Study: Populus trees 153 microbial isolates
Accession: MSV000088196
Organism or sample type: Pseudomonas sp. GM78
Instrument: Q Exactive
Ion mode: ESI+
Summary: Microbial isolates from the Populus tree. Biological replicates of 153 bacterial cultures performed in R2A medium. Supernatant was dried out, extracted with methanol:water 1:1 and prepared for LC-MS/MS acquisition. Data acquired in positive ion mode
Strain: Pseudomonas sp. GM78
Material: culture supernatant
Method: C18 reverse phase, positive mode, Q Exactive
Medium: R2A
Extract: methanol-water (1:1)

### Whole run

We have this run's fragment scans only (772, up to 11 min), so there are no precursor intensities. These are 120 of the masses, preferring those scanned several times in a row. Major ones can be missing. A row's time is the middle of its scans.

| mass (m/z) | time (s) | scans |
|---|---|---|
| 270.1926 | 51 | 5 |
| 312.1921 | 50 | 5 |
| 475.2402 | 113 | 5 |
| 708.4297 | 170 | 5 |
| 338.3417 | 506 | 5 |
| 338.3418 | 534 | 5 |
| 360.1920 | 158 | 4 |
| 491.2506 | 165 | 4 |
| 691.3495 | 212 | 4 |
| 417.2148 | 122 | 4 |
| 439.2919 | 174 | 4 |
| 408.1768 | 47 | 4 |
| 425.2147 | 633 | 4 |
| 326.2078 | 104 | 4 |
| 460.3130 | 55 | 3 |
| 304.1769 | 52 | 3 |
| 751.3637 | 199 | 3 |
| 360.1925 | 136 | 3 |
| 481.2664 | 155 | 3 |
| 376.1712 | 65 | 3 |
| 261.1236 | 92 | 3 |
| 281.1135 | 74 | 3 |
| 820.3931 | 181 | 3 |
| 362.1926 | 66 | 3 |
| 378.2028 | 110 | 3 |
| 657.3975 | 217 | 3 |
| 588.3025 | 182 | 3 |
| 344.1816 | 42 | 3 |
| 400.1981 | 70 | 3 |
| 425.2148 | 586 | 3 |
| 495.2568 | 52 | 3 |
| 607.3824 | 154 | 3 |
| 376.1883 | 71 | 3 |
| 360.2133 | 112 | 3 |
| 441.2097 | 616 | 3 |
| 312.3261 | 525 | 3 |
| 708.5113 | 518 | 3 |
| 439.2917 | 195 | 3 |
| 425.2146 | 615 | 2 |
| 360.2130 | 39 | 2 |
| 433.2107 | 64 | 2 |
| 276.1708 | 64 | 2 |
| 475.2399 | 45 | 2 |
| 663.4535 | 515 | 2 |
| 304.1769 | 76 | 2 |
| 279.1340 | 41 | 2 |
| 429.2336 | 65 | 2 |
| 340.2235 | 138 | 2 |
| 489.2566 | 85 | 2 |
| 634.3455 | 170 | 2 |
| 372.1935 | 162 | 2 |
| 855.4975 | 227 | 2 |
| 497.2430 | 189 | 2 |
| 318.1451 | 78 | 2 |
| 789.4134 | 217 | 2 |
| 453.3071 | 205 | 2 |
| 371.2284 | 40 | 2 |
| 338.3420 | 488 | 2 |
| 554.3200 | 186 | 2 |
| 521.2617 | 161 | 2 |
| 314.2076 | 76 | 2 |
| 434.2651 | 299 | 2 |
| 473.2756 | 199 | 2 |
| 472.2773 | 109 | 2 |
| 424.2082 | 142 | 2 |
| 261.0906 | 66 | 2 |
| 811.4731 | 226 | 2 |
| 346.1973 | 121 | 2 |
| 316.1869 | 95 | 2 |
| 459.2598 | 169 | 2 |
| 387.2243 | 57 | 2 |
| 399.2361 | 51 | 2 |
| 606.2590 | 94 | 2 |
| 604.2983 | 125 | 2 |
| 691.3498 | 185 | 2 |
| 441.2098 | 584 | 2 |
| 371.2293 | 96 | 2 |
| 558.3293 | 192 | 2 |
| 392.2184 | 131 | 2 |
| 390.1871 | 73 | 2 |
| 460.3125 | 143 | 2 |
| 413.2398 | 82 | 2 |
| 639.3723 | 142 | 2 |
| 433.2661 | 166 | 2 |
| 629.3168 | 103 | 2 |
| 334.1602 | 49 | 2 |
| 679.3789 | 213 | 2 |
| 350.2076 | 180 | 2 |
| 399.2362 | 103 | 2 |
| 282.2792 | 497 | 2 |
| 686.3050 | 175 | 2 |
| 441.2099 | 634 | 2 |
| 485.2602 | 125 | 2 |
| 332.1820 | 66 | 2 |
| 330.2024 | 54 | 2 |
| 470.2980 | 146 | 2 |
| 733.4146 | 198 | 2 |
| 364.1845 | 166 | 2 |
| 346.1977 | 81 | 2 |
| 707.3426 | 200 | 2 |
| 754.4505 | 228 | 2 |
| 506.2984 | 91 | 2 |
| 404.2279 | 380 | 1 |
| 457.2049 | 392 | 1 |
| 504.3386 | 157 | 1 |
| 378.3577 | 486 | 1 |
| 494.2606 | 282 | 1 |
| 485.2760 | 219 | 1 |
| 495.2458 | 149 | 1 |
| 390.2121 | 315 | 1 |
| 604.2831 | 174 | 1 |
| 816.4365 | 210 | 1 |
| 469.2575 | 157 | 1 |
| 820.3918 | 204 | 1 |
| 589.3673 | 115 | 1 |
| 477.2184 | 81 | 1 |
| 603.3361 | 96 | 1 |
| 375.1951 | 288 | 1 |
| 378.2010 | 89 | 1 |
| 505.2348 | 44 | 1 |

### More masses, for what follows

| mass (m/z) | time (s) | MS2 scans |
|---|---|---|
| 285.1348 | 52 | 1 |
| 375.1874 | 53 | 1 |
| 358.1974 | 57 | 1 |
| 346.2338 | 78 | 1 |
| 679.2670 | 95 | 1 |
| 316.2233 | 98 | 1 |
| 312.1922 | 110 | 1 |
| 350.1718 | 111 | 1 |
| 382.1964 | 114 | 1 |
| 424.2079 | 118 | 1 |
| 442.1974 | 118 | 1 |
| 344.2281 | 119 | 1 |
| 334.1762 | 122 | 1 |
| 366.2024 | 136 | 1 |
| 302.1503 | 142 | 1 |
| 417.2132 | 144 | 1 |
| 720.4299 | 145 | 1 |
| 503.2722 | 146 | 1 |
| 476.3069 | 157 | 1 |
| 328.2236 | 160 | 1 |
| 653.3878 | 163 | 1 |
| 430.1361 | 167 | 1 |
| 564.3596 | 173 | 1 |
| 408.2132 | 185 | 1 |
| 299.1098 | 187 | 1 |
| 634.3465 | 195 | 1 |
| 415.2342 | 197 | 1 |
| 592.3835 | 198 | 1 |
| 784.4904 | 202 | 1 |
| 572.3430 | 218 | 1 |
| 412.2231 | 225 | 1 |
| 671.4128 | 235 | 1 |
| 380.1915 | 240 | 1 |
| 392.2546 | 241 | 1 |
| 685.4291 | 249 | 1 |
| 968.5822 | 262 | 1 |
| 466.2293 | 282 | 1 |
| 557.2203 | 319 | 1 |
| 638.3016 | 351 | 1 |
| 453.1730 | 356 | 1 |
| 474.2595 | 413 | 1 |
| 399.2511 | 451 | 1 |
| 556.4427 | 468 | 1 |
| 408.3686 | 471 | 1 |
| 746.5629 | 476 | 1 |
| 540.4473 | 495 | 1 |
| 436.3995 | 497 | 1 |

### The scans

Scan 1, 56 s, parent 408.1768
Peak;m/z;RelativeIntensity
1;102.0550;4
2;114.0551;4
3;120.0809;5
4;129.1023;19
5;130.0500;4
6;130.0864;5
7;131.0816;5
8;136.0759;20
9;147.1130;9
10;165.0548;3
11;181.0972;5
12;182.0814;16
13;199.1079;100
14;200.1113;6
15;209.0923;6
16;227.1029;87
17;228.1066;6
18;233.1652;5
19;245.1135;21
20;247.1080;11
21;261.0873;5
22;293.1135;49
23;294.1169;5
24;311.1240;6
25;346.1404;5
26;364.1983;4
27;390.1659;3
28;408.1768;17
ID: [M+H]+ of C19H25N3O7; a weak lead is Pro-Glu-Tyr, O=C(O)CCC(NC(=O)C1CCCN1)C(=O)NC(Cc1ccc(O)cc1)C(=O)O or something close to it. (p = 0.52).
Candidates for C19H25N3O7 [M+H]+, with the chance of each:
- 0.30 Pro-Glu-Tyr, O=C(O)CCC(NC(=O)C1CCCN1)C(=O)NC(Cc1ccc(O)cc1)C(=O)O
- 0.70 other
Fragment ions:
- 114.0551 C5H8NO2+
- 130.0500 C5H8NO3+
- 130.0864 C6H12NO2+
- 131.0816 C5H11N2O2+
- 136.0759 C8H10NO+
- 147.1130 C6H15N2O2+
- 181.0972 C9H13N2O2+
- 182.0814 C9H12NO3+
- 199.1079 C9H15N2O3+
- 209.0923 C10H13N2O3+
- 227.1029 C10H15N2O4+
- 233.1652 C14H21N2O+
- 245.1135 C10H17N2O5+
- 247.1080 C13H15N2O3+
- 261.0873 C13H13N2O4+
- 293.1135 C14H17N2O5+
- 311.1240 C14H19N2O6+
- 346.1404 C17H20N3O5+
- 408.1768 C19H26N3O7+ precursor

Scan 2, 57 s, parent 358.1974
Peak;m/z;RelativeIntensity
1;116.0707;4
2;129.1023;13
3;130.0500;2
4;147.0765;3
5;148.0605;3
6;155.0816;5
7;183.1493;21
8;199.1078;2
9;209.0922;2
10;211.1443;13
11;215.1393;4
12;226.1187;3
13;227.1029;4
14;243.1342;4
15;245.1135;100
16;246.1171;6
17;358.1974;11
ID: [M+H]+ of C16H27N3O6; a weak lead is Ile-Pro-Glu, CCC(C)C(N)C(=O)N1CCCC1C(=O)NC(CCC(=O)O)C(=O)O or something close to it. (p = 0.52).
Candidates for C16H27N3O6 [M+H]+, with the chance of each:
- 0.16 Ile-Pro-Glu, CCC(C)C(N)C(=O)N1CCCC1C(=O)NC(CCC(=O)O)C(=O)O
- 0.10 Leu-Pro-Glu, CC(C)CC(N)C(=O)N1CCCC1C(=O)NC(CCC(=O)O)C(=O)O
- 0.74 other
Fragment ions:
- 116.0707 C5H10NO2+
- 155.0816 C7H11N2O2+
- 183.1493 C10H19N2O+
- 211.1443 C11H19N2O2+
- 215.1393 C10H19N2O3+
- 245.1135 C10H17N2O5+
- 358.1974 C16H28N3O6+ precursor

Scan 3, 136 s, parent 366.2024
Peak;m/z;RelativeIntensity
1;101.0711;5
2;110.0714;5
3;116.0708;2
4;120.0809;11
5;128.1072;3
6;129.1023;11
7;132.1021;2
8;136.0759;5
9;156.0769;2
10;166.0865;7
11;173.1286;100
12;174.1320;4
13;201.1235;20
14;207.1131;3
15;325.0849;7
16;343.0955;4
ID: [M+H]+ of C18H27N3O5; a weak lead is Thr-Val-Phe, CC(C)C(NC(=O)C(N)C(C)O)C(=O)NC(Cc1ccccc1)C(=O)O or something close to it. (p = 0.52). Class: Polypeptides.
Candidates for C18H27N3O5 [M+H]+, with the chance of each:
- 0.32 Thr-Val-Phe, CC(C)C(NC(=O)C(N)C(C)O)C(=O)NC(Cc1ccccc1)C(=O)O
- 0.68 other
Fragment ions:
- 101.0711 C4H9N2O+
- 110.0714 C5H8N3+
- 136.0759 C8H10NO+
- 166.0865 C9H12NO2+
- 173.1286 C8H17N2O2+
- 201.1235 C9H17N2O3+

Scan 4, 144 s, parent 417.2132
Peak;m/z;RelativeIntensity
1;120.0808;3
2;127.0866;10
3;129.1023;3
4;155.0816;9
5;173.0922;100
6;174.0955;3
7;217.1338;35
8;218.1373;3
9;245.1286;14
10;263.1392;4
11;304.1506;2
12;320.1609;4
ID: [M+H]+ of C21H28N4O5; a weak lead is O=C(O)CNC(=O)C1CCCN1C(=O)C(Cc1ccccc1)NC(=O)C1CCCN1 or something close to it. (p = 0.53).
Fragment ions:
- 127.0866 C6H11N2O+
- 155.0816 C7H11N2O2+
- 173.0922 C7H13N2O3+
- 217.1338 C13H17N2O+
- 245.1286 C14H17N2O2+

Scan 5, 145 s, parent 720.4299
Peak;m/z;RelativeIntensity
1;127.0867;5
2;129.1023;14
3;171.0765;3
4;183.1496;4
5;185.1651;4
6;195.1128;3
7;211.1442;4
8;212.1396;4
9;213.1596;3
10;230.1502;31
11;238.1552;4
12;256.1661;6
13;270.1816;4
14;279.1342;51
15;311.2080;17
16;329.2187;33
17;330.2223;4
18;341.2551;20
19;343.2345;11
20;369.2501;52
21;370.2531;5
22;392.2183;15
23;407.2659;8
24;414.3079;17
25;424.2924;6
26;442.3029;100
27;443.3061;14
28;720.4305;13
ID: [M+H]+ of C35H57N7O9; a weak lead is CCC(C)C(NC(=O)C(NC(=O)C(CCCCN)NC(=O)C(N)C(C)O)C(C)C)C(=O)N1CCCC1C(=O)NC(Cc1ccc(O)cc1)C(=O)O or something close to it. (p = 0.50).
Fragment ions:
- 127.0867 C6H11N2O+
- 185.1651 C10H21N2O+
- 211.1442 C11H19N2O2+
- 230.1502 C10H20N3O3+
- 256.1661 C12H22N3O3+
- 279.1342 C14H19N2O4+
- 311.2080 C15H27N4O3+
- 329.2187 C15H29N4O4+
- 341.2551 C17H33N4O3+
- 343.2345 C16H31N4O4+
- 369.2501 C18H33N4O4+
- 414.3079 C20H40N5O4+
- 720.4305 C35H58N7O9+ precursor

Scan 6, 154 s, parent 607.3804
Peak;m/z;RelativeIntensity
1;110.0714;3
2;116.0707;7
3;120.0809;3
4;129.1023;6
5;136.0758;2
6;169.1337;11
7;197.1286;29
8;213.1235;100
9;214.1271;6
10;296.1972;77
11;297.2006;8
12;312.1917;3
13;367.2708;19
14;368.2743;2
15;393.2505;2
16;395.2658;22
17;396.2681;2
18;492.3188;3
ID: [M+H]+ of C30H50N6O7; a weak lead is CC(C)C(NC(=O)C1CCCN1)C(=O)NC(C(=O)NC(C(=O)N1CCCC1C(=O)N1CCCC1C(=O)O)C(C)C)C(C)C or something close to it. (p = 0.65). Class: Polypeptides.
Fragment ions:
- 116.0707 C5H10NO2+
- 169.1337 C9H17N2O+
- 197.1286 C10H17N2O2+
- 213.1235 C10H17N2O3+
- 296.1972 C15H26N3O3+
- 395.2658 C20H35N4O4+

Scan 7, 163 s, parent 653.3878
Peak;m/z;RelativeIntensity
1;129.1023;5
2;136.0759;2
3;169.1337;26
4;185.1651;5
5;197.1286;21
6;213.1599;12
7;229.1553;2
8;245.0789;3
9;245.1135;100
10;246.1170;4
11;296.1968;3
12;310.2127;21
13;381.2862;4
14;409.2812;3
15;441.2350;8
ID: [M+H]+ of C31H52N6O9; a weak lead is CC(C)CC(NC(=O)C(N)C(C)C)C(=O)N1CCCC1C(=O)NC(C(=O)N1CCCC1C(=O)NC(CCC(=O)O)C(=O)O)C(C)C or something close to it. (p = 0.57).
Fragment ions:
- 169.1337 C9H17N2O+
- 185.1651 C10H21N2O+
- 197.1286 C10H17N2O2+
- 213.1599 C11H21N2O2+
- 245.1135 C10H17N2O5+
- 310.2127 C16H28N3O3+
- 441.2350 C20H33N4O7+

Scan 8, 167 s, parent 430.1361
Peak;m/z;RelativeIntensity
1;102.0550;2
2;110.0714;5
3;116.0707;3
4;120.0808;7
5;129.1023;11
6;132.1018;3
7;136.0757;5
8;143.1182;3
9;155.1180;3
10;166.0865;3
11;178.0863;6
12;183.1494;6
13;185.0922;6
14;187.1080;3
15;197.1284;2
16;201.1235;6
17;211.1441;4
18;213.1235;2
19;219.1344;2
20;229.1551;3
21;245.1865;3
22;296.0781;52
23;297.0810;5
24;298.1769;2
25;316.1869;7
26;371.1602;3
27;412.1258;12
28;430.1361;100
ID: [M+H]+ of C19H19N5O7; best candidate, uncertain: O=c1[nH]c(=O)c2nc(-c3c[nH]c4ccccc34)c(=O)n(CC(O)C(O)C(O)CO)c2[nH]1. (p = 0.54). Class: Pteridines and derivatives.
Candidates for C19H19N5O7 [M+H]+, with the chance of each:
- 0.54 O=c1[nH]c(=O)c2nc(-c3c[nH]c4ccccc34)c(=O)n(CC(O)C(O)C(O)CO)c2[nH]1
- 0.46 other
Fragment ions:
- 110.0714 C5H8N3+
- 116.0707 C5H10NO2+
- 136.0757 C8H10NO+
- 166.0865 C9H12NO2+
- 178.0863 C10H12NO2+
- 185.0922 C8H13N2O3+
- 296.0781 C14H10N5O3+
- 412.1258 C19H18N5O6+
- 430.1361 C19H20N5O7+ precursor

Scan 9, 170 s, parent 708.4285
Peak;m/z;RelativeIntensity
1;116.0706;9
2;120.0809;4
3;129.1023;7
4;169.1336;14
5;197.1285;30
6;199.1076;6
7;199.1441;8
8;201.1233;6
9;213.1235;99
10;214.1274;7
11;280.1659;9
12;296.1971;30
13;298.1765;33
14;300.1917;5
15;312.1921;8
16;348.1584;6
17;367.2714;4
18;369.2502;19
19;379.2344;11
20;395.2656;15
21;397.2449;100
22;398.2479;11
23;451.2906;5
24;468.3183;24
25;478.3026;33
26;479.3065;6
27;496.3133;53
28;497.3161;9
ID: Likely CC(C)C(NC(=O)C(NC(=O)C1CCCN1C(=O)C(N)C(C)O)C(C)C)C(=O)NC(C(=O)N1CCCC1C(=O)N1CCCC1C(=O)O)C(C)C or a close isomer (C34H57N7O9, [M+H]+). (p = 0.80). Class: Polypeptides.
Fragment ions:
- 116.0706 C5H10NO2+
- 169.1336 C9H17N2O+
- 197.1285 C10H17N2O2+
- 199.1076 C9H15N2O3+
- 199.1441 C10H19N2O2+
- 201.1233 C9H17N2O3+
- 213.1235 C10H17N2O3+
- 280.1659 C14H22N3O3+
- 296.1971 C15H26N3O3+
- 298.1765 C14H24N3O4+
- 300.1917 C14H26N3O4+
- 369.2502 C18H33N4O4+
- 496.3133 C24H42N5O6+

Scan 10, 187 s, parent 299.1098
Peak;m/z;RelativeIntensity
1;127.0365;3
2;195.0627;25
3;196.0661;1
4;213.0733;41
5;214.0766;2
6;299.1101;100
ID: [M+Na]+ of C12H20O7, probably 3R-[3R-(3R-Hydroxybutyryloxy)-butyryloxy)buteric acid, CC(O)CC(=O)OC(C)CC(=O)OC(C)CC(=O)O. (p = 0.71).
Candidates for C12H20O7 [M+Na]+, with the chance of each:
- 0.71 3R-[3R-(3R-Hydroxybutyryloxy)-butyryloxy)buteric acid, CC(O)CC(=O)OC(C)CC(=O)OC(C)CC(=O)O
- 0.29 other
Fragment ions:
- 127.0365 C4H8NaO3+
- 195.0627 C8H12NaO4+
- 213.0733 C8H14NaO5+
- 299.1101 C12H20NaO7+ precursor

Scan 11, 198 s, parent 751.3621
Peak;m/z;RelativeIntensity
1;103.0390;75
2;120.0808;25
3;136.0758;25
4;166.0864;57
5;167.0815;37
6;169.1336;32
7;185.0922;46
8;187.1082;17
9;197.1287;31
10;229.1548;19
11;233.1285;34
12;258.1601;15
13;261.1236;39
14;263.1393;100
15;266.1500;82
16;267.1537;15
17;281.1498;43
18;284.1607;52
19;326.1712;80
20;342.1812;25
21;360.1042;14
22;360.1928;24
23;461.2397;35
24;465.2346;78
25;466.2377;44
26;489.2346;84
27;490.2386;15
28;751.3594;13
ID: [M+H]+ of C38H50N6O10; a weak lead is CC(C)C(NC(=O)C1CCCN1C(=O)C(N)Cc1ccc(O)cc1)C(=O)NC(CCC(=O)O)C(=O)N1CCCC1C(=O)NC(Cc1ccccc1)C(=O)O or something close to it. (p = 0.51). Class: Carboxylic acids and derivatives.
Candidates for C38H50N6O10 [M+H]+, with the chance of each:
- 0.22 CC(C)C(NC(=O)C1CCCN1C(=O)C(N)Cc1ccc(O)cc1)C(=O)NC(CCC(=O)O)C(=O)N1CCCC1C(=O)NC(Cc1ccccc1)C(=O)O
- 0.05 CC(C)C(NC(=O)C(N)Cc1ccc(O)cc1)C(=O)N1CCCC1C(=O)NC(CCC(=O)O)C(=O)N1CCCC1C(=O)NC(Cc1ccccc1)C(=O)O
- 0.73 other
Fragment ions:
- 103.0390 C4H7O3+
- 136.0758 C8H10NO+
- 166.0864 C9H12NO2+
- 167.0815 C8H11N2O2+
- 169.1336 C9H17N2O+
- 185.0922 C8H13N2O3+
- 187.1082 C8H15N2O3+
- 197.1287 C10H17N2O2+
- 229.1548 C11H21N2O3+
- 233.1285 C13H17N2O2+
- 258.1601 C15H20N3O+
- 261.1236 C14H17N2O3+
- 263.1393 C14H19N2O3+
- 266.1500 C13H20N3O3+
- 281.1498 C14H21N2O4+
- 284.1607 C13H22N3O4+
- 326.1712 C15H24N3O5+
- 342.1812 C19H24N3O3+
- 360.1042 C13H18N3O9+
- 360.1928 C19H26N3O4+
- 465.2346 C22H33N4O7+
- 466.2377 C31H32NO3+
- 489.2346 C24H33N4O7+
- 751.3594 C38H51N6O10+ precursor

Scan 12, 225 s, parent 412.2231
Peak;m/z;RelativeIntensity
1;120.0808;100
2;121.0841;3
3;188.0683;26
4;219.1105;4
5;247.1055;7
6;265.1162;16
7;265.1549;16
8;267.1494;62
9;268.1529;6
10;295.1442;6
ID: Likely Phe-Phe-Val, CC(C)C(NC(=O)C(Cc1ccccc1)NC(=O)C(N)Cc1ccccc1)C(=O)O or a close isomer (C23H29N3O4, [M+H]+). (p = 0.73). Class: Carboxylic acids and derivatives.
Fragment ions:
- 265.1549 C14H21N2O3+
- 267.1494 C17H19N2O+
- 295.1442 C18H19N2O2+

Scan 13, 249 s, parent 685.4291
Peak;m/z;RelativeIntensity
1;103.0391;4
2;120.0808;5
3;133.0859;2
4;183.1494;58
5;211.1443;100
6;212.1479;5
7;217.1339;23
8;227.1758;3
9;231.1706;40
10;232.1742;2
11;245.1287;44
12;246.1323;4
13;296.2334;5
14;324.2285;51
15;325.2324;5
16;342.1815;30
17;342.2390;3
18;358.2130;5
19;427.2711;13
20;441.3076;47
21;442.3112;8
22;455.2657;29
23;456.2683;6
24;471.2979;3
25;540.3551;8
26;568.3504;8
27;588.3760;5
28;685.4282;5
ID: [M+H]+ of C36H56N6O7; a weak lead is CCC(C)C(NC(=O)C(NC(=O)C1CCCN1C(=O)C(Cc1ccccc1)NC(=O)C1CCCN1)C(C)CC)C(=O)NC(C(=O)O)C(C)C or something close to it. (p = 0.52). Class: Polypeptides.
Candidates for C36H56N6O7 [M+H]+, with the chance of each:
- 0.16 CCC(C)C(NC(=O)C(NC(=O)C1CCCN1C(=O)C(Cc1ccccc1)NC(=O)C1CCCN1)C(C)CC)C(=O)NC(C(=O)O)C(C)C
- 0.84 other
Fragment ions:
- 183.1494 C10H19N2O+
- 211.1443 C11H19N2O2+
- 217.1339 C13H17N2O+
- 231.1706 C11H23N2O3+
- 245.1287 C14H17N2O2+
- 296.2334 C16H30N3O2+
- 324.2285 C17H30N3O3+
- 342.1815 C19H24N3O3+
- 358.2130 C20H28N3O3+
- 427.2711 C24H35N4O3+
- 441.3076 C22H41N4O5+
- 455.2657 C25H35N4O4+
- 540.3551 C30H46N5O4+
- 568.3504 C31H46N5O5+
- 588.3760 C31H50N5O6+
- 685.4282 C36H57N6O7+ precursor

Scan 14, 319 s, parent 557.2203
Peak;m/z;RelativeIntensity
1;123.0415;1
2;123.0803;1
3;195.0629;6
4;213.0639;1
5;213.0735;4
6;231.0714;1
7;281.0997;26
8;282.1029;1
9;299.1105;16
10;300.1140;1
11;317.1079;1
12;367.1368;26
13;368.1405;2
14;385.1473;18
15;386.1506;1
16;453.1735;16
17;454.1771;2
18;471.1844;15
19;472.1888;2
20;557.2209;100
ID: [M+Na]+ of C24H38O13, probably CC(O)CC(=O)OC(C)CC(=O)OC(C)CC(=O)OC(C)CC(=O)OC(C)CC(=O)OC(C)CC(=O)O. (p = 0.79). Class: Carboxylic acids and derivatives.
Candidates for C24H38O13 [M+Na]+, with the chance of each:
- 0.79 CC(O)CC(=O)OC(C)CC(=O)OC(C)CC(=O)OC(C)CC(=O)OC(C)CC(=O)OC(C)CC(=O)O
- 0.21 other
Fragment ions:
- 195.0629 C8H12NaO4+
- 213.0735 C8H14NaO5+
- 281.0997 C12H18NaO6+
- 299.1105 C12H20NaO7+
- 367.1368 C16H24NaO8+
- 385.1473 C16H26NaO9+
- 453.1735 C20H30NaO10+
- 471.1844 C20H32NaO11+
- 557.2209 C24H38NaO13+ precursor

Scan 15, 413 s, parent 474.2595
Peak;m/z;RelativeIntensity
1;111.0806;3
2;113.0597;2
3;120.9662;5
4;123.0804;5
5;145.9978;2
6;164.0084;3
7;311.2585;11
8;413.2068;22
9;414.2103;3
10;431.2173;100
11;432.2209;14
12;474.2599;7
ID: A weak lead: LPE 16:1, C21H42NO7P, [M+Na]+. (p = 0.52).
Fragment ions:
- 123.0804 C8H11O+
- 311.2585 C19H35O3+
- 413.2068 C19H35NaO6P+
- 431.2173 C19H37NaO7P+
- 474.2599 C21H42NNaO7P+ precursor

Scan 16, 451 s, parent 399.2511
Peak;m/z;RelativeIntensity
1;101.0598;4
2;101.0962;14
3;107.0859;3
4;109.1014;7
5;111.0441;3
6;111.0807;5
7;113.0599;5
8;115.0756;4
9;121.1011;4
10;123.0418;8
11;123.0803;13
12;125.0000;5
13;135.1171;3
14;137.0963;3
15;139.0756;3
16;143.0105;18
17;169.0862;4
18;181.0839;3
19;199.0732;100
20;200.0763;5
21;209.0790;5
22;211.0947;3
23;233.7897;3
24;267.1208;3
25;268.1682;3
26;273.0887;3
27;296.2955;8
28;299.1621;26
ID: [M+H]+ of C18H39O7P, probably Tri(butoxyethyl)phosphate, CCCCOCCOP(=O)(OCCOCCCC)OCCOCCCC. (p = 0.89). Class: Organic phosphoric acids and derivatives.
Candidates for C18H39O7P [M+H]+, with the chance of each:
- 0.89 Tri(butoxyethyl)phosphate, CCCCOCCOP(=O)(OCCOCCCC)OCCOCCCC
- 0.11 other
Fragment ions:
- 101.0962 C6H13O+ (*CCOCCCC)
- 109.1014 C8H13+
- 111.0807 C7H11O+
- 113.0599 C6H9O2+
- 123.0803 C8H11O+
- 125.0000 C2H6O4P+
- 143.0105 C2H8O5P+
- 169.0862 C9H13O3+
- 199.0732 C6H16O5P+
- 299.1621 C12H28O6P+ (*OP(=O)(OCCOCCCC)OCCOCCCC)

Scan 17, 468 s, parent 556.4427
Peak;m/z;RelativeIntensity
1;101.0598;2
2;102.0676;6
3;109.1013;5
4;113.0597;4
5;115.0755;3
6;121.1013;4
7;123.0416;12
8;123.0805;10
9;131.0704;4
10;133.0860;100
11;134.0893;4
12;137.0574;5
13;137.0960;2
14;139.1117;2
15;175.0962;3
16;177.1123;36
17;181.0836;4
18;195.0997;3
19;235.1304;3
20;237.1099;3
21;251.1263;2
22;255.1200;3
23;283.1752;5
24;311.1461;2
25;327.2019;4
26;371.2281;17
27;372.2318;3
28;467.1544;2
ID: [M+NH4]+ of C28H58O9; a weak lead is Octaethylene glycol monododecyl ether, CCCCCCCCCCCCOCCOCCOCCOCCOCCOCCOCCOCCO or something close to it. (p = 0.64). Class: Organooxygen compounds.
Fragment ions:
- 109.1013 C8H13+
- 123.0805 C8H11O+
- 133.0860 C6H13O3+
- 177.1123 C8H17O4+
- 283.1752 C12H27O7+
- 371.2281 C16H35O9+

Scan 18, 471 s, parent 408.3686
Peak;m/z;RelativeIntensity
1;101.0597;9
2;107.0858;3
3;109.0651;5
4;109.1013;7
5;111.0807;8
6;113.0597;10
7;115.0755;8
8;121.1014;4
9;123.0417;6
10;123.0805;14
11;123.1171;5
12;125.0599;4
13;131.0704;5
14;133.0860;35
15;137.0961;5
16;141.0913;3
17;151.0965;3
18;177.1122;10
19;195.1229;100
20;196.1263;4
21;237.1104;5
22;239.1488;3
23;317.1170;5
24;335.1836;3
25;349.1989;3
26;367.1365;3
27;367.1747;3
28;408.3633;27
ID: [M+NH4]+ of C22H46O5; a weak lead is 2-[2-[2-(2-tetradecoxyethoxy)ethoxy]ethoxy]ethanol, CCCCCCCCCCCCCCOCCOCCOCCOCCO or something close to it. (p = 0.67).
Fragment ions:
- 101.0597 C5H9O2+
- 109.0651 C7H9O+
- 109.1013 C8H13+
- 111.0807 C7H11O+
- 113.0597 C6H9O2+
- 115.0755 C6H11O2+
- 123.0805 C8H11O+
- 123.1171 C9H15+
- 131.0704 C6H11O3+
- 137.0961 C9H13O+
- 195.1229 C8H19O5+

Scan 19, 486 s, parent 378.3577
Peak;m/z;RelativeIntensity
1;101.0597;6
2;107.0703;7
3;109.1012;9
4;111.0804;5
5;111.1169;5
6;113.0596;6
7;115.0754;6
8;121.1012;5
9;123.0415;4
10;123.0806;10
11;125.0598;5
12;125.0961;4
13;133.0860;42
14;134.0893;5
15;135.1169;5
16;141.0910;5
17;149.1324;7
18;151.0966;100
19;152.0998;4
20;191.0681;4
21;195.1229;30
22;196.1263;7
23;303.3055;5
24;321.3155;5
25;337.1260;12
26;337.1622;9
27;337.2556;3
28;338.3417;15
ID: [M+NH4]+ of C21H44O4; a weak lead is 2-[2-(2-pentadecoxyethoxy)ethoxy]ethanol, CCCCCCCCCCCCCCCOCCOCCOCCO or something close to it. (p = 0.54).
Fragment ions:
- 101.0597 C5H9O2+
- 107.0703 C4H11O3+
- 109.1012 C8H13+
- 111.0804 C7H11O+
- 111.1169 C8H15+
- 113.0596 C6H9O2+
- 115.0754 C6H11O2+
- 121.1012 C9H13+
- 123.0806 C8H11O+
- 135.1169 C10H15+
- 141.0910 C8H13O2+
- 149.1324 C11H17+
- 151.0966 C6H15O4+

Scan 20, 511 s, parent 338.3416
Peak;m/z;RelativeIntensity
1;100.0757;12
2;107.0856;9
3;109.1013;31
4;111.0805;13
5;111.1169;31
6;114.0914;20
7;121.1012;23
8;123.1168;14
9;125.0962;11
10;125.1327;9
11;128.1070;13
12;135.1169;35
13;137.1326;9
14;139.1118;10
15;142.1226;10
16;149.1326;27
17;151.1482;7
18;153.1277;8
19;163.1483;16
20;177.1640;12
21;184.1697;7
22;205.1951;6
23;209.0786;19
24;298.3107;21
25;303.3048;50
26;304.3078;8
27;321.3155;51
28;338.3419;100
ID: Level 3: C22H43NO | [M+H]+ | FA 22:1 amide or isomer. Double-bond position and branching are not determined. Class: fatty acid amide.
Fragment ions:
- 109.1013 C8H13+
- 111.1169 C8H15+
- 114.0914 C6H12NO+
- 121.1012 C9H13+
- 123.1168 C9H15+
- 125.1327 C9H17+
- 128.1070 C7H14NO+
- 135.1169 C10H15+
- 137.1326 C10H17+
- 139.1118 C9H15O+
- 142.1226 C8H16NO+
- 149.1326 C11H17+
- 151.1482 C11H19+
- 153.1277 C10H17O+
- 163.1483 C12H19+
- 177.1640 C13H21+
- 184.1697 C11H22NO+
- 303.3048 C22H39+
- 321.3155 C22H41O+
- 338.3419 C22H44NO+ precursor

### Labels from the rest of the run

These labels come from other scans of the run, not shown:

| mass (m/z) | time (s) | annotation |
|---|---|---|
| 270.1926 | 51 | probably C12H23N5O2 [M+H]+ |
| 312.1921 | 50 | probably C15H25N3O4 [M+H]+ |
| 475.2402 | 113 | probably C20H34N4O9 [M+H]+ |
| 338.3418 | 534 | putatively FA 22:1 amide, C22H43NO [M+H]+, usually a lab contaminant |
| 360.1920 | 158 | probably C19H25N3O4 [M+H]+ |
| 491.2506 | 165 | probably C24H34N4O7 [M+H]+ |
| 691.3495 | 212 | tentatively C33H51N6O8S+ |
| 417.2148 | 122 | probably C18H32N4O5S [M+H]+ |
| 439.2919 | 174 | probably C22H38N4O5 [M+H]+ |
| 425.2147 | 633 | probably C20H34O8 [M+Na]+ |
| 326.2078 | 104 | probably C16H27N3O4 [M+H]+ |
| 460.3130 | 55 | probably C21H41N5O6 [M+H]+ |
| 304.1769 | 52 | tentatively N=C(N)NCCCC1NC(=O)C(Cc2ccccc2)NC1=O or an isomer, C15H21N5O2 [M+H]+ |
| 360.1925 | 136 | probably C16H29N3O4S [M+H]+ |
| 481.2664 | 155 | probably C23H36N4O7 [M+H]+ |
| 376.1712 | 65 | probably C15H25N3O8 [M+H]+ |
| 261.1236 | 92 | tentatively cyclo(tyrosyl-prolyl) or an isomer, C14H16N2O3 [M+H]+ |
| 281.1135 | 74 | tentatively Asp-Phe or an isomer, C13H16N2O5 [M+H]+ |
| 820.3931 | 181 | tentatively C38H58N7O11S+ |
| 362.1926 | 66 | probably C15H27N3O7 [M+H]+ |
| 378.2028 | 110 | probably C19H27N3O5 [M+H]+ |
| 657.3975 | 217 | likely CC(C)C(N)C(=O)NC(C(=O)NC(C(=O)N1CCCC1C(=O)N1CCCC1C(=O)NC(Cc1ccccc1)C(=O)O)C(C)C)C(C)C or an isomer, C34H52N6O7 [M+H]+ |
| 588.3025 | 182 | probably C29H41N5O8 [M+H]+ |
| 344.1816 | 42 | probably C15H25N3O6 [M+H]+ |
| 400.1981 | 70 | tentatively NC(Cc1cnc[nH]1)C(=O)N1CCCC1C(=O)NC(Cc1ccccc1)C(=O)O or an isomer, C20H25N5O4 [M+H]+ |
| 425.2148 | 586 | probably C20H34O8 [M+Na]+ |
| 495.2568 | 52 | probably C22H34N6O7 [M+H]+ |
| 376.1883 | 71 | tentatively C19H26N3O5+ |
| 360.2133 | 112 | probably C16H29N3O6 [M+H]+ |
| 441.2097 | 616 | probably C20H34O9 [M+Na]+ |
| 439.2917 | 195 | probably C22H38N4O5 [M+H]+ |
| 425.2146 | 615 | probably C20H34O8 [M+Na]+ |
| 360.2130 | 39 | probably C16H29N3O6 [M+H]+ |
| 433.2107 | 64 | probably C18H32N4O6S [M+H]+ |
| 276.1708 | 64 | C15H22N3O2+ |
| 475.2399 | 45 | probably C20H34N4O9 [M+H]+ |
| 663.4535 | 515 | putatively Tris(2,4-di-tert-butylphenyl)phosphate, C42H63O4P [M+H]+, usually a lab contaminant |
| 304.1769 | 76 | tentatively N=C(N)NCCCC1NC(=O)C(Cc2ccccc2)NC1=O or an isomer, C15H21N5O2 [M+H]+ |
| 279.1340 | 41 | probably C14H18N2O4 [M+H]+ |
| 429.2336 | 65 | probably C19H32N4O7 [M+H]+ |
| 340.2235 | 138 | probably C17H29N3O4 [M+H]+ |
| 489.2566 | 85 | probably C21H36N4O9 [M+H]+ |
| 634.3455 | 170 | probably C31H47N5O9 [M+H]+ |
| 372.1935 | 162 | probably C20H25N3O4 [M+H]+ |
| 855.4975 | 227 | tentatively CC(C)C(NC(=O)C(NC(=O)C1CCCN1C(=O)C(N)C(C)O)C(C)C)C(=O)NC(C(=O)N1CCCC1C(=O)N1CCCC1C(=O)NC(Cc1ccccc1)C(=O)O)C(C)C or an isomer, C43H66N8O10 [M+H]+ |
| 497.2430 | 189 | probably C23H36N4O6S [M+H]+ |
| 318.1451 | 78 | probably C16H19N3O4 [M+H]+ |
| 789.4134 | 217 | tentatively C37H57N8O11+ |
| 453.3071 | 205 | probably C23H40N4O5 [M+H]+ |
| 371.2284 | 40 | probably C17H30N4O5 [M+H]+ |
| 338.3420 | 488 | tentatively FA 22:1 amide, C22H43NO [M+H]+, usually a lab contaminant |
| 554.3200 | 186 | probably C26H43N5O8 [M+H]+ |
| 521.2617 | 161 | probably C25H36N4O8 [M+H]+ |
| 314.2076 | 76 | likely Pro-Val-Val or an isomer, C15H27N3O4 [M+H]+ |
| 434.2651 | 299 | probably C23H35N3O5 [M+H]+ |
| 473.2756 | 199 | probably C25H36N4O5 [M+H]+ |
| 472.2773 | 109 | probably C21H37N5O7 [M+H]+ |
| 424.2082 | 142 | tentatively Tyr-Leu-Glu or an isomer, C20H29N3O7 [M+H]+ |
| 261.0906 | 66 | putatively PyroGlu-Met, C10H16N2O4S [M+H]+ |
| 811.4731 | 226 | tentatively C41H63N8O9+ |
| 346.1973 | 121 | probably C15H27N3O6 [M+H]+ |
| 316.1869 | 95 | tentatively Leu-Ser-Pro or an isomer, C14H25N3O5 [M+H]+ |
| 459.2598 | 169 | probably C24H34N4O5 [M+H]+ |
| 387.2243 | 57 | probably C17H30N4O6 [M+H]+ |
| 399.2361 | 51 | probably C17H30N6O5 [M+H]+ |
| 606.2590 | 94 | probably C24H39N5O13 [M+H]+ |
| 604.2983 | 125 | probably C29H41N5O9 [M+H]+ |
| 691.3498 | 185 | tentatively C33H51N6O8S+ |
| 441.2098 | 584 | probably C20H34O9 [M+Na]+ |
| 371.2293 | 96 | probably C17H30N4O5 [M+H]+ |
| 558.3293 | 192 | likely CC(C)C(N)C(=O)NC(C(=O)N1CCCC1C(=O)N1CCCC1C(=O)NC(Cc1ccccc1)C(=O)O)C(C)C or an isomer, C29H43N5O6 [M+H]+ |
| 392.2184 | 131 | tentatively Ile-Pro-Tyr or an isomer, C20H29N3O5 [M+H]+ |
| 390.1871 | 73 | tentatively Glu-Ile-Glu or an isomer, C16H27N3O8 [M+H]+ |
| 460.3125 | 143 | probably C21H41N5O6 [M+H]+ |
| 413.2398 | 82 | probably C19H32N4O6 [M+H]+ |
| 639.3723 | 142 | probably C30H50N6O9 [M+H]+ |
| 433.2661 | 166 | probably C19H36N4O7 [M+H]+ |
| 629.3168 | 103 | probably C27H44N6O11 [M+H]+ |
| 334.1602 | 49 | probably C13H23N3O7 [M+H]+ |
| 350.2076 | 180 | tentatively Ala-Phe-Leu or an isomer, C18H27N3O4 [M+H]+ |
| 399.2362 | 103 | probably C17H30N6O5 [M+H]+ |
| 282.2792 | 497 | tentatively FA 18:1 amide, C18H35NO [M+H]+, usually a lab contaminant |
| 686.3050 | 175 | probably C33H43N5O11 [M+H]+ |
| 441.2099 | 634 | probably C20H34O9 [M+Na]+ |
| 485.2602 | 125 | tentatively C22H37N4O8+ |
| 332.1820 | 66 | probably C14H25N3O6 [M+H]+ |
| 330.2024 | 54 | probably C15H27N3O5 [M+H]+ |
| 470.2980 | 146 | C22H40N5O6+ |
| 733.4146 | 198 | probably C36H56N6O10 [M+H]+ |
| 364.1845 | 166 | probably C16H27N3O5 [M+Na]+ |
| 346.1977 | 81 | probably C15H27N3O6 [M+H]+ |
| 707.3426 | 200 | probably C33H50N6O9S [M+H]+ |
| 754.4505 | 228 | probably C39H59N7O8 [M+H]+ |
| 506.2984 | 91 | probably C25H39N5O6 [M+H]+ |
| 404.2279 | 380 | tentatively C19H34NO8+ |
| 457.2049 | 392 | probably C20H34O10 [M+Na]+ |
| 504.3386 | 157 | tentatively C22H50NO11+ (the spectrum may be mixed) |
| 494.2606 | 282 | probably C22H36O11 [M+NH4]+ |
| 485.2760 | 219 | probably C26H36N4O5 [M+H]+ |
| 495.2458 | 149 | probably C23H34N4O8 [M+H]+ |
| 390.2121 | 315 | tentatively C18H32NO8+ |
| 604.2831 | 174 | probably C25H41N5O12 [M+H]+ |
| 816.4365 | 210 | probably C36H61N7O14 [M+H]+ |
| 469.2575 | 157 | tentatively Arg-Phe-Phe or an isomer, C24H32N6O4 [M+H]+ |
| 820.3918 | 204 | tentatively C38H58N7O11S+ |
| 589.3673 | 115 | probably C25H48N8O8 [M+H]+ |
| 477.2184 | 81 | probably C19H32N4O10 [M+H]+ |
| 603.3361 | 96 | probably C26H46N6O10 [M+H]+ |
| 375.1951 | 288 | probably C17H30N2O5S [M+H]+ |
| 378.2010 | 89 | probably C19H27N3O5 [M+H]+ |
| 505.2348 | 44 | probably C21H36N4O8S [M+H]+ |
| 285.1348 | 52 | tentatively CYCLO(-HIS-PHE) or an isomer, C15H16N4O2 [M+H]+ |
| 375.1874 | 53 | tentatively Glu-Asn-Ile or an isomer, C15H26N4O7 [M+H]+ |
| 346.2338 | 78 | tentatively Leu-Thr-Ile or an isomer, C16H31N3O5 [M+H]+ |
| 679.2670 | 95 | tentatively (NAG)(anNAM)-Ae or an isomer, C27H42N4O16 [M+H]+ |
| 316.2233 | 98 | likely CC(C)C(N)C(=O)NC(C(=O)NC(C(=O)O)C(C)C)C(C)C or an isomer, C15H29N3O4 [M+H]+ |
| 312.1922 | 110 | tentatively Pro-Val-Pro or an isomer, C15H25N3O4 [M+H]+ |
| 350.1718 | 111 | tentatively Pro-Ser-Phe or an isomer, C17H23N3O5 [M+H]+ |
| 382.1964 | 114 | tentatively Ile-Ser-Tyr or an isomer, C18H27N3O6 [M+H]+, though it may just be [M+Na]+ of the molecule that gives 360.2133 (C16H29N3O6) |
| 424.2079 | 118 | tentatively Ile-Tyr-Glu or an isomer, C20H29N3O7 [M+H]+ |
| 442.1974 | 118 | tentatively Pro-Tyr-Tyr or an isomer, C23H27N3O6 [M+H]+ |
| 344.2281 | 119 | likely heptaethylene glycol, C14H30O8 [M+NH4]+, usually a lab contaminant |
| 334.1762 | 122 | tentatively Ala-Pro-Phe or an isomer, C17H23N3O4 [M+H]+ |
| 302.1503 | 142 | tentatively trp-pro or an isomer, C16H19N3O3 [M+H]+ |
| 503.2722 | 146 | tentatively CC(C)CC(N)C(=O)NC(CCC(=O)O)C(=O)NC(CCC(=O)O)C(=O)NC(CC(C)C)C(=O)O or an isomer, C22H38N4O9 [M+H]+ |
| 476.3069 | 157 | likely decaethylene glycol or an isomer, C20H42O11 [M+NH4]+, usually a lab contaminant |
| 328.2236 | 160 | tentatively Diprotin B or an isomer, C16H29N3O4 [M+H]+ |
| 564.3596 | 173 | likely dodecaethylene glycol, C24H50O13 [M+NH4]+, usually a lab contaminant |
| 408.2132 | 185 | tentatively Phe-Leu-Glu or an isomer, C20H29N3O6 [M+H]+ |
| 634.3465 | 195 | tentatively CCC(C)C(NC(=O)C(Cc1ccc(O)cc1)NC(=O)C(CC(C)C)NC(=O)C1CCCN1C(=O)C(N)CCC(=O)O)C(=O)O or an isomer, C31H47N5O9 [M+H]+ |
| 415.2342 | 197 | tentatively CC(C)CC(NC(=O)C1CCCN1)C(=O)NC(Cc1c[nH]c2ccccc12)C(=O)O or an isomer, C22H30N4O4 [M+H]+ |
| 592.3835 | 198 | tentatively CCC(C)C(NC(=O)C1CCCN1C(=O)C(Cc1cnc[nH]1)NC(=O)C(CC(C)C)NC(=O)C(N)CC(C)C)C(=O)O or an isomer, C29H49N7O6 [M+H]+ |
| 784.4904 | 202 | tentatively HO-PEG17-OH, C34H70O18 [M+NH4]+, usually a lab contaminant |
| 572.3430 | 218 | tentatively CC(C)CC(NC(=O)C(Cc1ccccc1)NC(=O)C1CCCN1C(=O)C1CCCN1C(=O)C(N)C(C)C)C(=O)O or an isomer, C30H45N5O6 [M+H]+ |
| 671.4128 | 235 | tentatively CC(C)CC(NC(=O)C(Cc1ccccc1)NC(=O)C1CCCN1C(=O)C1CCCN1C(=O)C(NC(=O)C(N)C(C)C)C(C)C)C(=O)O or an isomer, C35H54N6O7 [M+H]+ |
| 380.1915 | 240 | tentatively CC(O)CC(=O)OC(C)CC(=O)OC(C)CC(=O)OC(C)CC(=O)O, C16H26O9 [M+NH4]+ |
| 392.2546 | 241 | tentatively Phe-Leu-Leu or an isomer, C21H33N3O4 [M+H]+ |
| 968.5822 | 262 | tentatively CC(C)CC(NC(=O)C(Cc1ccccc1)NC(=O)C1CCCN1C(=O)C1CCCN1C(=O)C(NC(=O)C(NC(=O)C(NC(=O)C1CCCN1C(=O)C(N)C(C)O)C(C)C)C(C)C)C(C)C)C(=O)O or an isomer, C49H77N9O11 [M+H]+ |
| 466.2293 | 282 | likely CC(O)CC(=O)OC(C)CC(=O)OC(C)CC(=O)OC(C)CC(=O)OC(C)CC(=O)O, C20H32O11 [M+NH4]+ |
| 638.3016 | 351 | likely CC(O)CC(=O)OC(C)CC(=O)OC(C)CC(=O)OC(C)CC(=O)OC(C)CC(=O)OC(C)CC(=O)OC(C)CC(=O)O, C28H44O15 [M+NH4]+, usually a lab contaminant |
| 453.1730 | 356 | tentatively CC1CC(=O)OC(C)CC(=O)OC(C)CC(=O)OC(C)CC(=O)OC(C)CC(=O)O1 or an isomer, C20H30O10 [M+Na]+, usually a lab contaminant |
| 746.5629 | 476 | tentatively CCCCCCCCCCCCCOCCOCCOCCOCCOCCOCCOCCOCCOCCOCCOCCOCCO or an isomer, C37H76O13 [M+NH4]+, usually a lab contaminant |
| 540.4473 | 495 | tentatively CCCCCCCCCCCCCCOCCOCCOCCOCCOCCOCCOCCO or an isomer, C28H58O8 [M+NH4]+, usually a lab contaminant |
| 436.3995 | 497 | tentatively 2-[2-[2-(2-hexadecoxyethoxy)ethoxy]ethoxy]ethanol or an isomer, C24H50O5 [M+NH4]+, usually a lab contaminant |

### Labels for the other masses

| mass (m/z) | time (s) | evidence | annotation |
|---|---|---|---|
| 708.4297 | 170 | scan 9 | likely CC(C)C(NC(=O)C(NC(=O)C1CCCN1C(=O)C(N)C(C)O)C(C)C)C(=O)NC(C(=O)N1CCCC1C(=O)N1CCCC1C(=O)O)C(C)C or an isomer, C34H57N7O9 [M+H]+ |
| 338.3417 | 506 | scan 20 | tentatively FA 22:1 amide or an isomer, C22H43NO [M+H]+, usually a lab contaminant |
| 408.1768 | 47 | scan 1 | tentatively Pro-Glu-Tyr or an isomer, C19H25N3O7 [M+H]+ |
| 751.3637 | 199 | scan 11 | tentatively CC(C)C(NC(=O)C1CCCN1C(=O)C(N)Cc1ccc(O)cc1)C(=O)NC(CCC(=O)O)C(=O)N1CCCC1C(=O)NC(Cc1ccccc1)C(=O)O or an isomer, C38H50N6O10 [M+H]+ |
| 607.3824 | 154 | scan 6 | tentatively CC(C)C(NC(=O)C1CCCN1)C(=O)NC(C(=O)NC(C(=O)N1CCCC1C(=O)N1CCCC1C(=O)O)C(C)C)C(C)C or an isomer, C30H50N6O7 [M+H]+ |
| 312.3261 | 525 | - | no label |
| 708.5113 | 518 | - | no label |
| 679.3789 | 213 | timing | probably [M+Na]+ of the molecule that gives 657.3975 (C34H52N6O7) |
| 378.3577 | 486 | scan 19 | tentatively 2-[2-(2-pentadecoxyethoxy)ethoxy]ethanol or an isomer, C21H44O4 [M+NH4]+, usually a lab contaminant |
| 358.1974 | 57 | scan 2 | tentatively Ile-Pro-Glu or an isomer, C16H27N3O6 [M+H]+ |
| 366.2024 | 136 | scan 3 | tentatively Thr-Val-Phe or an isomer, C18H27N3O5 [M+H]+ |
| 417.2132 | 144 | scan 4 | tentatively O=C(O)CNC(=O)C1CCCN1C(=O)C(Cc1ccccc1)NC(=O)C1CCCN1 or an isomer, C21H28N4O5 [M+H]+ |
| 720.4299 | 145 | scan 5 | tentatively CCC(C)C(NC(=O)C(NC(=O)C(CCCCN)NC(=O)C(N)C(C)O)C(C)C)C(=O)N1CCCC1C(=O)NC(Cc1ccc(O)cc1)C(=O)O or an isomer, C35H57N7O9 [M+H]+ |
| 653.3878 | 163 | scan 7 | tentatively CC(C)CC(NC(=O)C(N)C(C)C)C(=O)N1CCCC1C(=O)NC(C(=O)N1CCCC1C(=O)NC(CCC(=O)O)C(=O)O)C(C)C or an isomer, C31H52N6O9 [M+H]+ |
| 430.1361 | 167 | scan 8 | tentatively O=c1[nH]c(=O)c2nc(-c3c[nH]c4ccccc34)c(=O)n(CC(O)C(O)C(O)CO)c2[nH]1, C19H19N5O7 [M+H]+ |
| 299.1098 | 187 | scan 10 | likely 3R-[3R-(3R-Hydroxybutyryloxy)-butyryloxy)buteric acid, C12H20O7 [M+Na]+ |
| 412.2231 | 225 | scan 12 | likely Phe-Phe-Val or an isomer, C23H29N3O4 [M+H]+ |
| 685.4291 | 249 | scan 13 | tentatively CCC(C)C(NC(=O)C(NC(=O)C1CCCN1C(=O)C(Cc1ccccc1)NC(=O)C1CCCN1)C(C)CC)C(=O)NC(C(=O)O)C(C)C or an isomer, C36H56N6O7 [M+H]+ |
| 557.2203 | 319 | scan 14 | likely CC(O)CC(=O)OC(C)CC(=O)OC(C)CC(=O)OC(C)CC(=O)OC(C)CC(=O)OC(C)CC(=O)O, C24H38O13 [M+Na]+, usually a lab contaminant |
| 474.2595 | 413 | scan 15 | tentatively LPE 16:1, C21H42NO7P [M+Na]+ |
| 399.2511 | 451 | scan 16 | likely Tri(butoxyethyl)phosphate, C18H39O7P [M+H]+, usually a lab contaminant |
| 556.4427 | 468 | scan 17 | tentatively Octaethylene glycol monododecyl ether or an isomer, C28H58O9 [M+NH4]+, usually a lab contaminant |
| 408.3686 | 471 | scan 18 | tentatively 2-[2-[2-(2-tetradecoxyethoxy)ethoxy]ethoxy]ethanol or an isomer, C22H46O5 [M+NH4]+, usually a lab contaminant |

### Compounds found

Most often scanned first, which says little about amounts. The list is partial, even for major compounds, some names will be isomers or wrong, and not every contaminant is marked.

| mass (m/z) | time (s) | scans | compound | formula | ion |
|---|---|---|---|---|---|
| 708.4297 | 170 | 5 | likely CC(C)C(NC(=O)C(NC(=O)C1CCCN1C(=O)C(N)C(C)O)C(C)C)C(=O)NC(C(=O)N1CCCC1C(=O)N1CCCC1C(=O)O)C(C)C or an isomer | C34H57N7O9 | [M+H]+ |
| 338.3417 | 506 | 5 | tentatively FA 22:1 amide or an isomer, usually a lab contaminant | C22H43NO | [M+H]+ |
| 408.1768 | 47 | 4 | tentatively Pro-Glu-Tyr or an isomer | C19H25N3O7 | [M+H]+ |
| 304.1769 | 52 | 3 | tentatively N=C(N)NCCCC1NC(=O)C(Cc2ccccc2)NC1=O or an isomer | C15H21N5O2 | [M+H]+ |
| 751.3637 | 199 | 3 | tentatively CC(C)C(NC(=O)C1CCCN1C(=O)C(N)Cc1ccc(O)cc1)C(=O)NC(CCC(=O)O)C(=O)N1CCCC1C(=O)NC(Cc1ccccc1)C(=O)O or an isomer | C38H50N6O10 | [M+H]+ |
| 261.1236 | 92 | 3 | tentatively cyclo(tyrosyl-prolyl) or an isomer | C14H16N2O3 | [M+H]+ |
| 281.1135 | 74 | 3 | tentatively Asp-Phe or an isomer | C13H16N2O5 | [M+H]+ |
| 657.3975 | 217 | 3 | likely CC(C)C(N)C(=O)NC(C(=O)NC(C(=O)N1CCCC1C(=O)N1CCCC1C(=O)NC(Cc1ccccc1)C(=O)O)C(C)C)C(C)C or an isomer | C34H52N6O7 | [M+H]+ |
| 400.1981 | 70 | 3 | tentatively NC(Cc1cnc[nH]1)C(=O)N1CCCC1C(=O)NC(Cc1ccccc1)C(=O)O or an isomer | C20H25N5O4 | [M+H]+ |
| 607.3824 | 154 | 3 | tentatively CC(C)C(NC(=O)C1CCCN1)C(=O)NC(C(=O)NC(C(=O)N1CCCC1C(=O)N1CCCC1C(=O)O)C(C)C)C(C)C or an isomer | C30H50N6O7 | [M+H]+ |
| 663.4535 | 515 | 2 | putatively Tris(2,4-di-tert-butylphenyl)phosphate, usually a lab contaminant | C42H63O4P | [M+H]+ |
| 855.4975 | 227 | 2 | tentatively CC(C)C(NC(=O)C(NC(=O)C1CCCN1C(=O)C(N)C(C)O)C(C)C)C(=O)NC(C(=O)N1CCCC1C(=O)N1CCCC1C(=O)NC(Cc1ccccc1)C(=O)O)C(C)C or an isomer | C43H66N8O10 | [M+H]+ |
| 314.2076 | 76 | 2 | likely Pro-Val-Val or an isomer | C15H27N3O4 | [M+H]+ |
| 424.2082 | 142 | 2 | tentatively Tyr-Leu-Glu or an isomer | C20H29N3O7 | [M+H]+ |
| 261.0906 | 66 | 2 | putatively PyroGlu-Met | C10H16N2O4S | [M+H]+ |
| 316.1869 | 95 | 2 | tentatively Leu-Ser-Pro or an isomer | C14H25N3O5 | [M+H]+ |
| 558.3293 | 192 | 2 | likely CC(C)C(N)C(=O)NC(C(=O)N1CCCC1C(=O)N1CCCC1C(=O)NC(Cc1ccccc1)C(=O)O)C(C)C or an isomer | C29H43N5O6 | [M+H]+ |
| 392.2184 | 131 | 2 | tentatively Ile-Pro-Tyr or an isomer | C20H29N3O5 | [M+H]+ |
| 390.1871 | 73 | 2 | tentatively Glu-Ile-Glu or an isomer | C16H27N3O8 | [M+H]+ |
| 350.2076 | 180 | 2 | tentatively Ala-Phe-Leu or an isomer | C18H27N3O4 | [M+H]+ |
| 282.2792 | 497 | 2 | tentatively FA 18:1 amide, usually a lab contaminant | C18H35NO | [M+H]+ |
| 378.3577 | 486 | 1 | tentatively 2-[2-(2-pentadecoxyethoxy)ethoxy]ethanol or an isomer, usually a lab contaminant | C21H44O4 | [M+NH4]+ |
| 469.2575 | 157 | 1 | tentatively Arg-Phe-Phe or an isomer | C24H32N6O4 | [M+H]+ |
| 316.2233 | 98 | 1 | likely CC(C)C(N)C(=O)NC(C(=O)NC(C(=O)O)C(C)C)C(C)C or an isomer | C15H29N3O4 | [M+H]+ |
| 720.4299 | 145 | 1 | tentatively CCC(C)C(NC(=O)C(NC(=O)C(CCCCN)NC(=O)C(N)C(C)O)C(C)C)C(=O)N1CCCC1C(=O)NC(Cc1ccc(O)cc1)C(=O)O or an isomer | C35H57N7O9 | [M+H]+ |
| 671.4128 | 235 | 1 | tentatively CC(C)CC(NC(=O)C(Cc1ccccc1)NC(=O)C1CCCN1C(=O)C1CCCN1C(=O)C(NC(=O)C(N)C(C)C)C(C)C)C(=O)O or an isomer | C35H54N6O7 | [M+H]+ |
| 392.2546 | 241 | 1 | tentatively Phe-Leu-Leu or an isomer | C21H33N3O4 | [M+H]+ |
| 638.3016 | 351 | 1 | likely CC(O)CC(=O)OC(C)CC(=O)OC(C)CC(=O)OC(C)CC(=O)OC(C)CC(=O)OC(C)CC(=O)OC(C)CC(=O)O, usually a lab contaminant | C28H44O15 | [M+NH4]+ |
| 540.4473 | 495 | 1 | tentatively CCCCCCCCCCCCCCOCCOCCOCCOCCOCCOCCOCCO or an isomer, usually a lab contaminant | C28H58O8 | [M+NH4]+ |
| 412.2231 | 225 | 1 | likely Phe-Phe-Val or an isomer | C23H29N3O4 | [M+H]+ |
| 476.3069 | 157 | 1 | likely decaethylene glycol or an isomer, usually a lab contaminant | C20H42O11 | [M+NH4]+ |
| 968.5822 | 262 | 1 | tentatively CC(C)CC(NC(=O)C(Cc1ccccc1)NC(=O)C1CCCN1C(=O)C1CCCN1C(=O)C(NC(=O)C(NC(=O)C(NC(=O)C1CCCN1C(=O)C(N)C(C)O)C(C)C)C(C)C)C(C)C)C(=O)O or an isomer | C49H77N9O11 | [M+H]+ |
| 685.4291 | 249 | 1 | tentatively CCC(C)C(NC(=O)C(NC(=O)C1CCCN1C(=O)C(Cc1ccccc1)NC(=O)C1CCCN1)C(C)CC)C(=O)NC(C(=O)O)C(C)C or an isomer | C36H56N6O7 | [M+H]+ |
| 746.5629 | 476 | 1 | tentatively CCCCCCCCCCCCCOCCOCCOCCOCCOCCOCCOCCOCCOCCOCCOCCOCCO or an isomer, usually a lab contaminant | C37H76O13 | [M+NH4]+ |
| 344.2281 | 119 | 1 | likely heptaethylene glycol, usually a lab contaminant | C14H30O8 | [M+NH4]+ |
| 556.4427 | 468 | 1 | tentatively Octaethylene glycol monododecyl ether or an isomer, usually a lab contaminant | C28H58O9 | [M+NH4]+ |
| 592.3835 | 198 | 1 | tentatively CCC(C)C(NC(=O)C1CCCN1C(=O)C(Cc1cnc[nH]1)NC(=O)C(CC(C)C)NC(=O)C(N)CC(C)C)C(=O)O or an isomer | C29H49N7O6 | [M+H]+ |
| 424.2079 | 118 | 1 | tentatively Ile-Tyr-Glu or an isomer | C20H29N3O7 | [M+H]+ |
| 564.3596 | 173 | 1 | likely dodecaethylene glycol, usually a lab contaminant | C24H50O13 | [M+NH4]+ |
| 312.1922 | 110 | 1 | tentatively Pro-Val-Pro or an isomer | C15H25N3O4 | [M+H]+ |
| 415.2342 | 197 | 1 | tentatively CC(C)CC(NC(=O)C1CCCN1)C(=O)NC(Cc1c[nH]c2ccccc12)C(=O)O or an isomer | C22H30N4O4 | [M+H]+ |
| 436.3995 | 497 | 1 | tentatively 2-[2-[2-(2-hexadecoxyethoxy)ethoxy]ethoxy]ethanol or an isomer, usually a lab contaminant | C24H50O5 | [M+NH4]+ |
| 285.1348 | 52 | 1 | tentatively CYCLO(-HIS-PHE) or an isomer | C15H16N4O2 | [M+H]+ |
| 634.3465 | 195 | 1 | tentatively CCC(C)C(NC(=O)C(Cc1ccc(O)cc1)NC(=O)C(CC(C)C)NC(=O)C1CCCN1C(=O)C(N)CCC(=O)O)C(=O)O or an isomer | C31H47N5O9 | [M+H]+ |
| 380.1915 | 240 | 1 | tentatively CC(O)CC(=O)OC(C)CC(=O)OC(C)CC(=O)OC(C)CC(=O)O | C16H26O9 | [M+NH4]+ |
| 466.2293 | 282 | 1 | likely CC(O)CC(=O)OC(C)CC(=O)OC(C)CC(=O)OC(C)CC(=O)OC(C)CC(=O)O | C20H32O11 | [M+NH4]+ |
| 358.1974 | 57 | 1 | tentatively Ile-Pro-Glu or an isomer | C16H27N3O6 | [M+H]+ |
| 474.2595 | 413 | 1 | tentatively LPE 16:1 | C21H42NO7P | [M+Na]+ |
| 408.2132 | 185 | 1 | tentatively Phe-Leu-Glu or an isomer | C20H29N3O6 | [M+H]+ |
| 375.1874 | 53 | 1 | tentatively Glu-Asn-Ile or an isomer | C15H26N4O7 | [M+H]+ |
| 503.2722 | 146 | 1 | tentatively CC(C)CC(N)C(=O)NC(CCC(=O)O)C(=O)NC(CCC(=O)O)C(=O)NC(CC(C)C)C(=O)O or an isomer | C22H38N4O9 | [M+H]+ |
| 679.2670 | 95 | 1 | tentatively (NAG)(anNAM)-Ae or an isomer | C27H42N4O16 | [M+H]+ |
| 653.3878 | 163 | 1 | tentatively CC(C)CC(NC(=O)C(N)C(C)C)C(=O)N1CCCC1C(=O)NC(C(=O)N1CCCC1C(=O)NC(CCC(=O)O)C(=O)O)C(C)C or an isomer | C31H52N6O9 | [M+H]+ |
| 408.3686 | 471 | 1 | tentatively 2-[2-[2-(2-tetradecoxyethoxy)ethoxy]ethoxy]ethanol or an isomer, usually a lab contaminant | C22H46O5 | [M+NH4]+ |
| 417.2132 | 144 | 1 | tentatively O=C(O)CNC(=O)C1CCCN1C(=O)C(Cc1ccccc1)NC(=O)C1CCCN1 or an isomer | C21H28N4O5 | [M+H]+ |
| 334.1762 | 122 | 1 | tentatively Ala-Pro-Phe or an isomer | C17H23N3O4 | [M+H]+ |
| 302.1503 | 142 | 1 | tentatively trp-pro or an isomer | C16H19N3O3 | [M+H]+ |
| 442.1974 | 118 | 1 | tentatively Pro-Tyr-Tyr or an isomer | C23H27N3O6 | [M+H]+ |
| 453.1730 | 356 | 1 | tentatively CC1CC(=O)OC(C)CC(=O)OC(C)CC(=O)OC(C)CC(=O)OC(C)CC(=O)O1 or an isomer, usually a lab contaminant | C20H30O10 | [M+Na]+ |
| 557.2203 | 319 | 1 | likely CC(O)CC(=O)OC(C)CC(=O)OC(C)CC(=O)OC(C)CC(=O)OC(C)CC(=O)OC(C)CC(=O)O, usually a lab contaminant | C24H38O13 | [M+Na]+ |
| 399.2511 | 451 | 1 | likely Tri(butoxyethyl)phosphate, usually a lab contaminant | C18H39O7P | [M+H]+ |
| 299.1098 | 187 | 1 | likely 3R-[3R-(3R-Hydroxybutyryloxy)-butyryloxy)buteric acid | C12H20O7 | [M+Na]+ |
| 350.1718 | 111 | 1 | tentatively Pro-Ser-Phe or an isomer | C17H23N3O5 | [M+H]+ |
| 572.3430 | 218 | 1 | tentatively CC(C)CC(NC(=O)C(Cc1ccccc1)NC(=O)C1CCCN1C(=O)C1CCCN1C(=O)C(N)C(C)C)C(=O)O or an isomer | C30H45N5O6 | [M+H]+ |
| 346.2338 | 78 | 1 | tentatively Leu-Thr-Ile or an isomer | C16H31N3O5 | [M+H]+ |
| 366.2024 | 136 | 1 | tentatively Thr-Val-Phe or an isomer | C18H27N3O5 | [M+H]+ |
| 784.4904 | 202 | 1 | tentatively HO-PEG17-OH, usually a lab contaminant | C34H70O18 | [M+NH4]+ |
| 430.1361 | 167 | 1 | tentatively O=c1[nH]c(=O)c2nc(-c3c[nH]c4ccccc34)c(=O)n(CC(O)C(O)C(O)CO)c2[nH]1 | C19H19N5O7 | [M+H]+ |
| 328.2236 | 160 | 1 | tentatively Diprotin B or an isomer | C16H29N3O4 | [M+H]+ |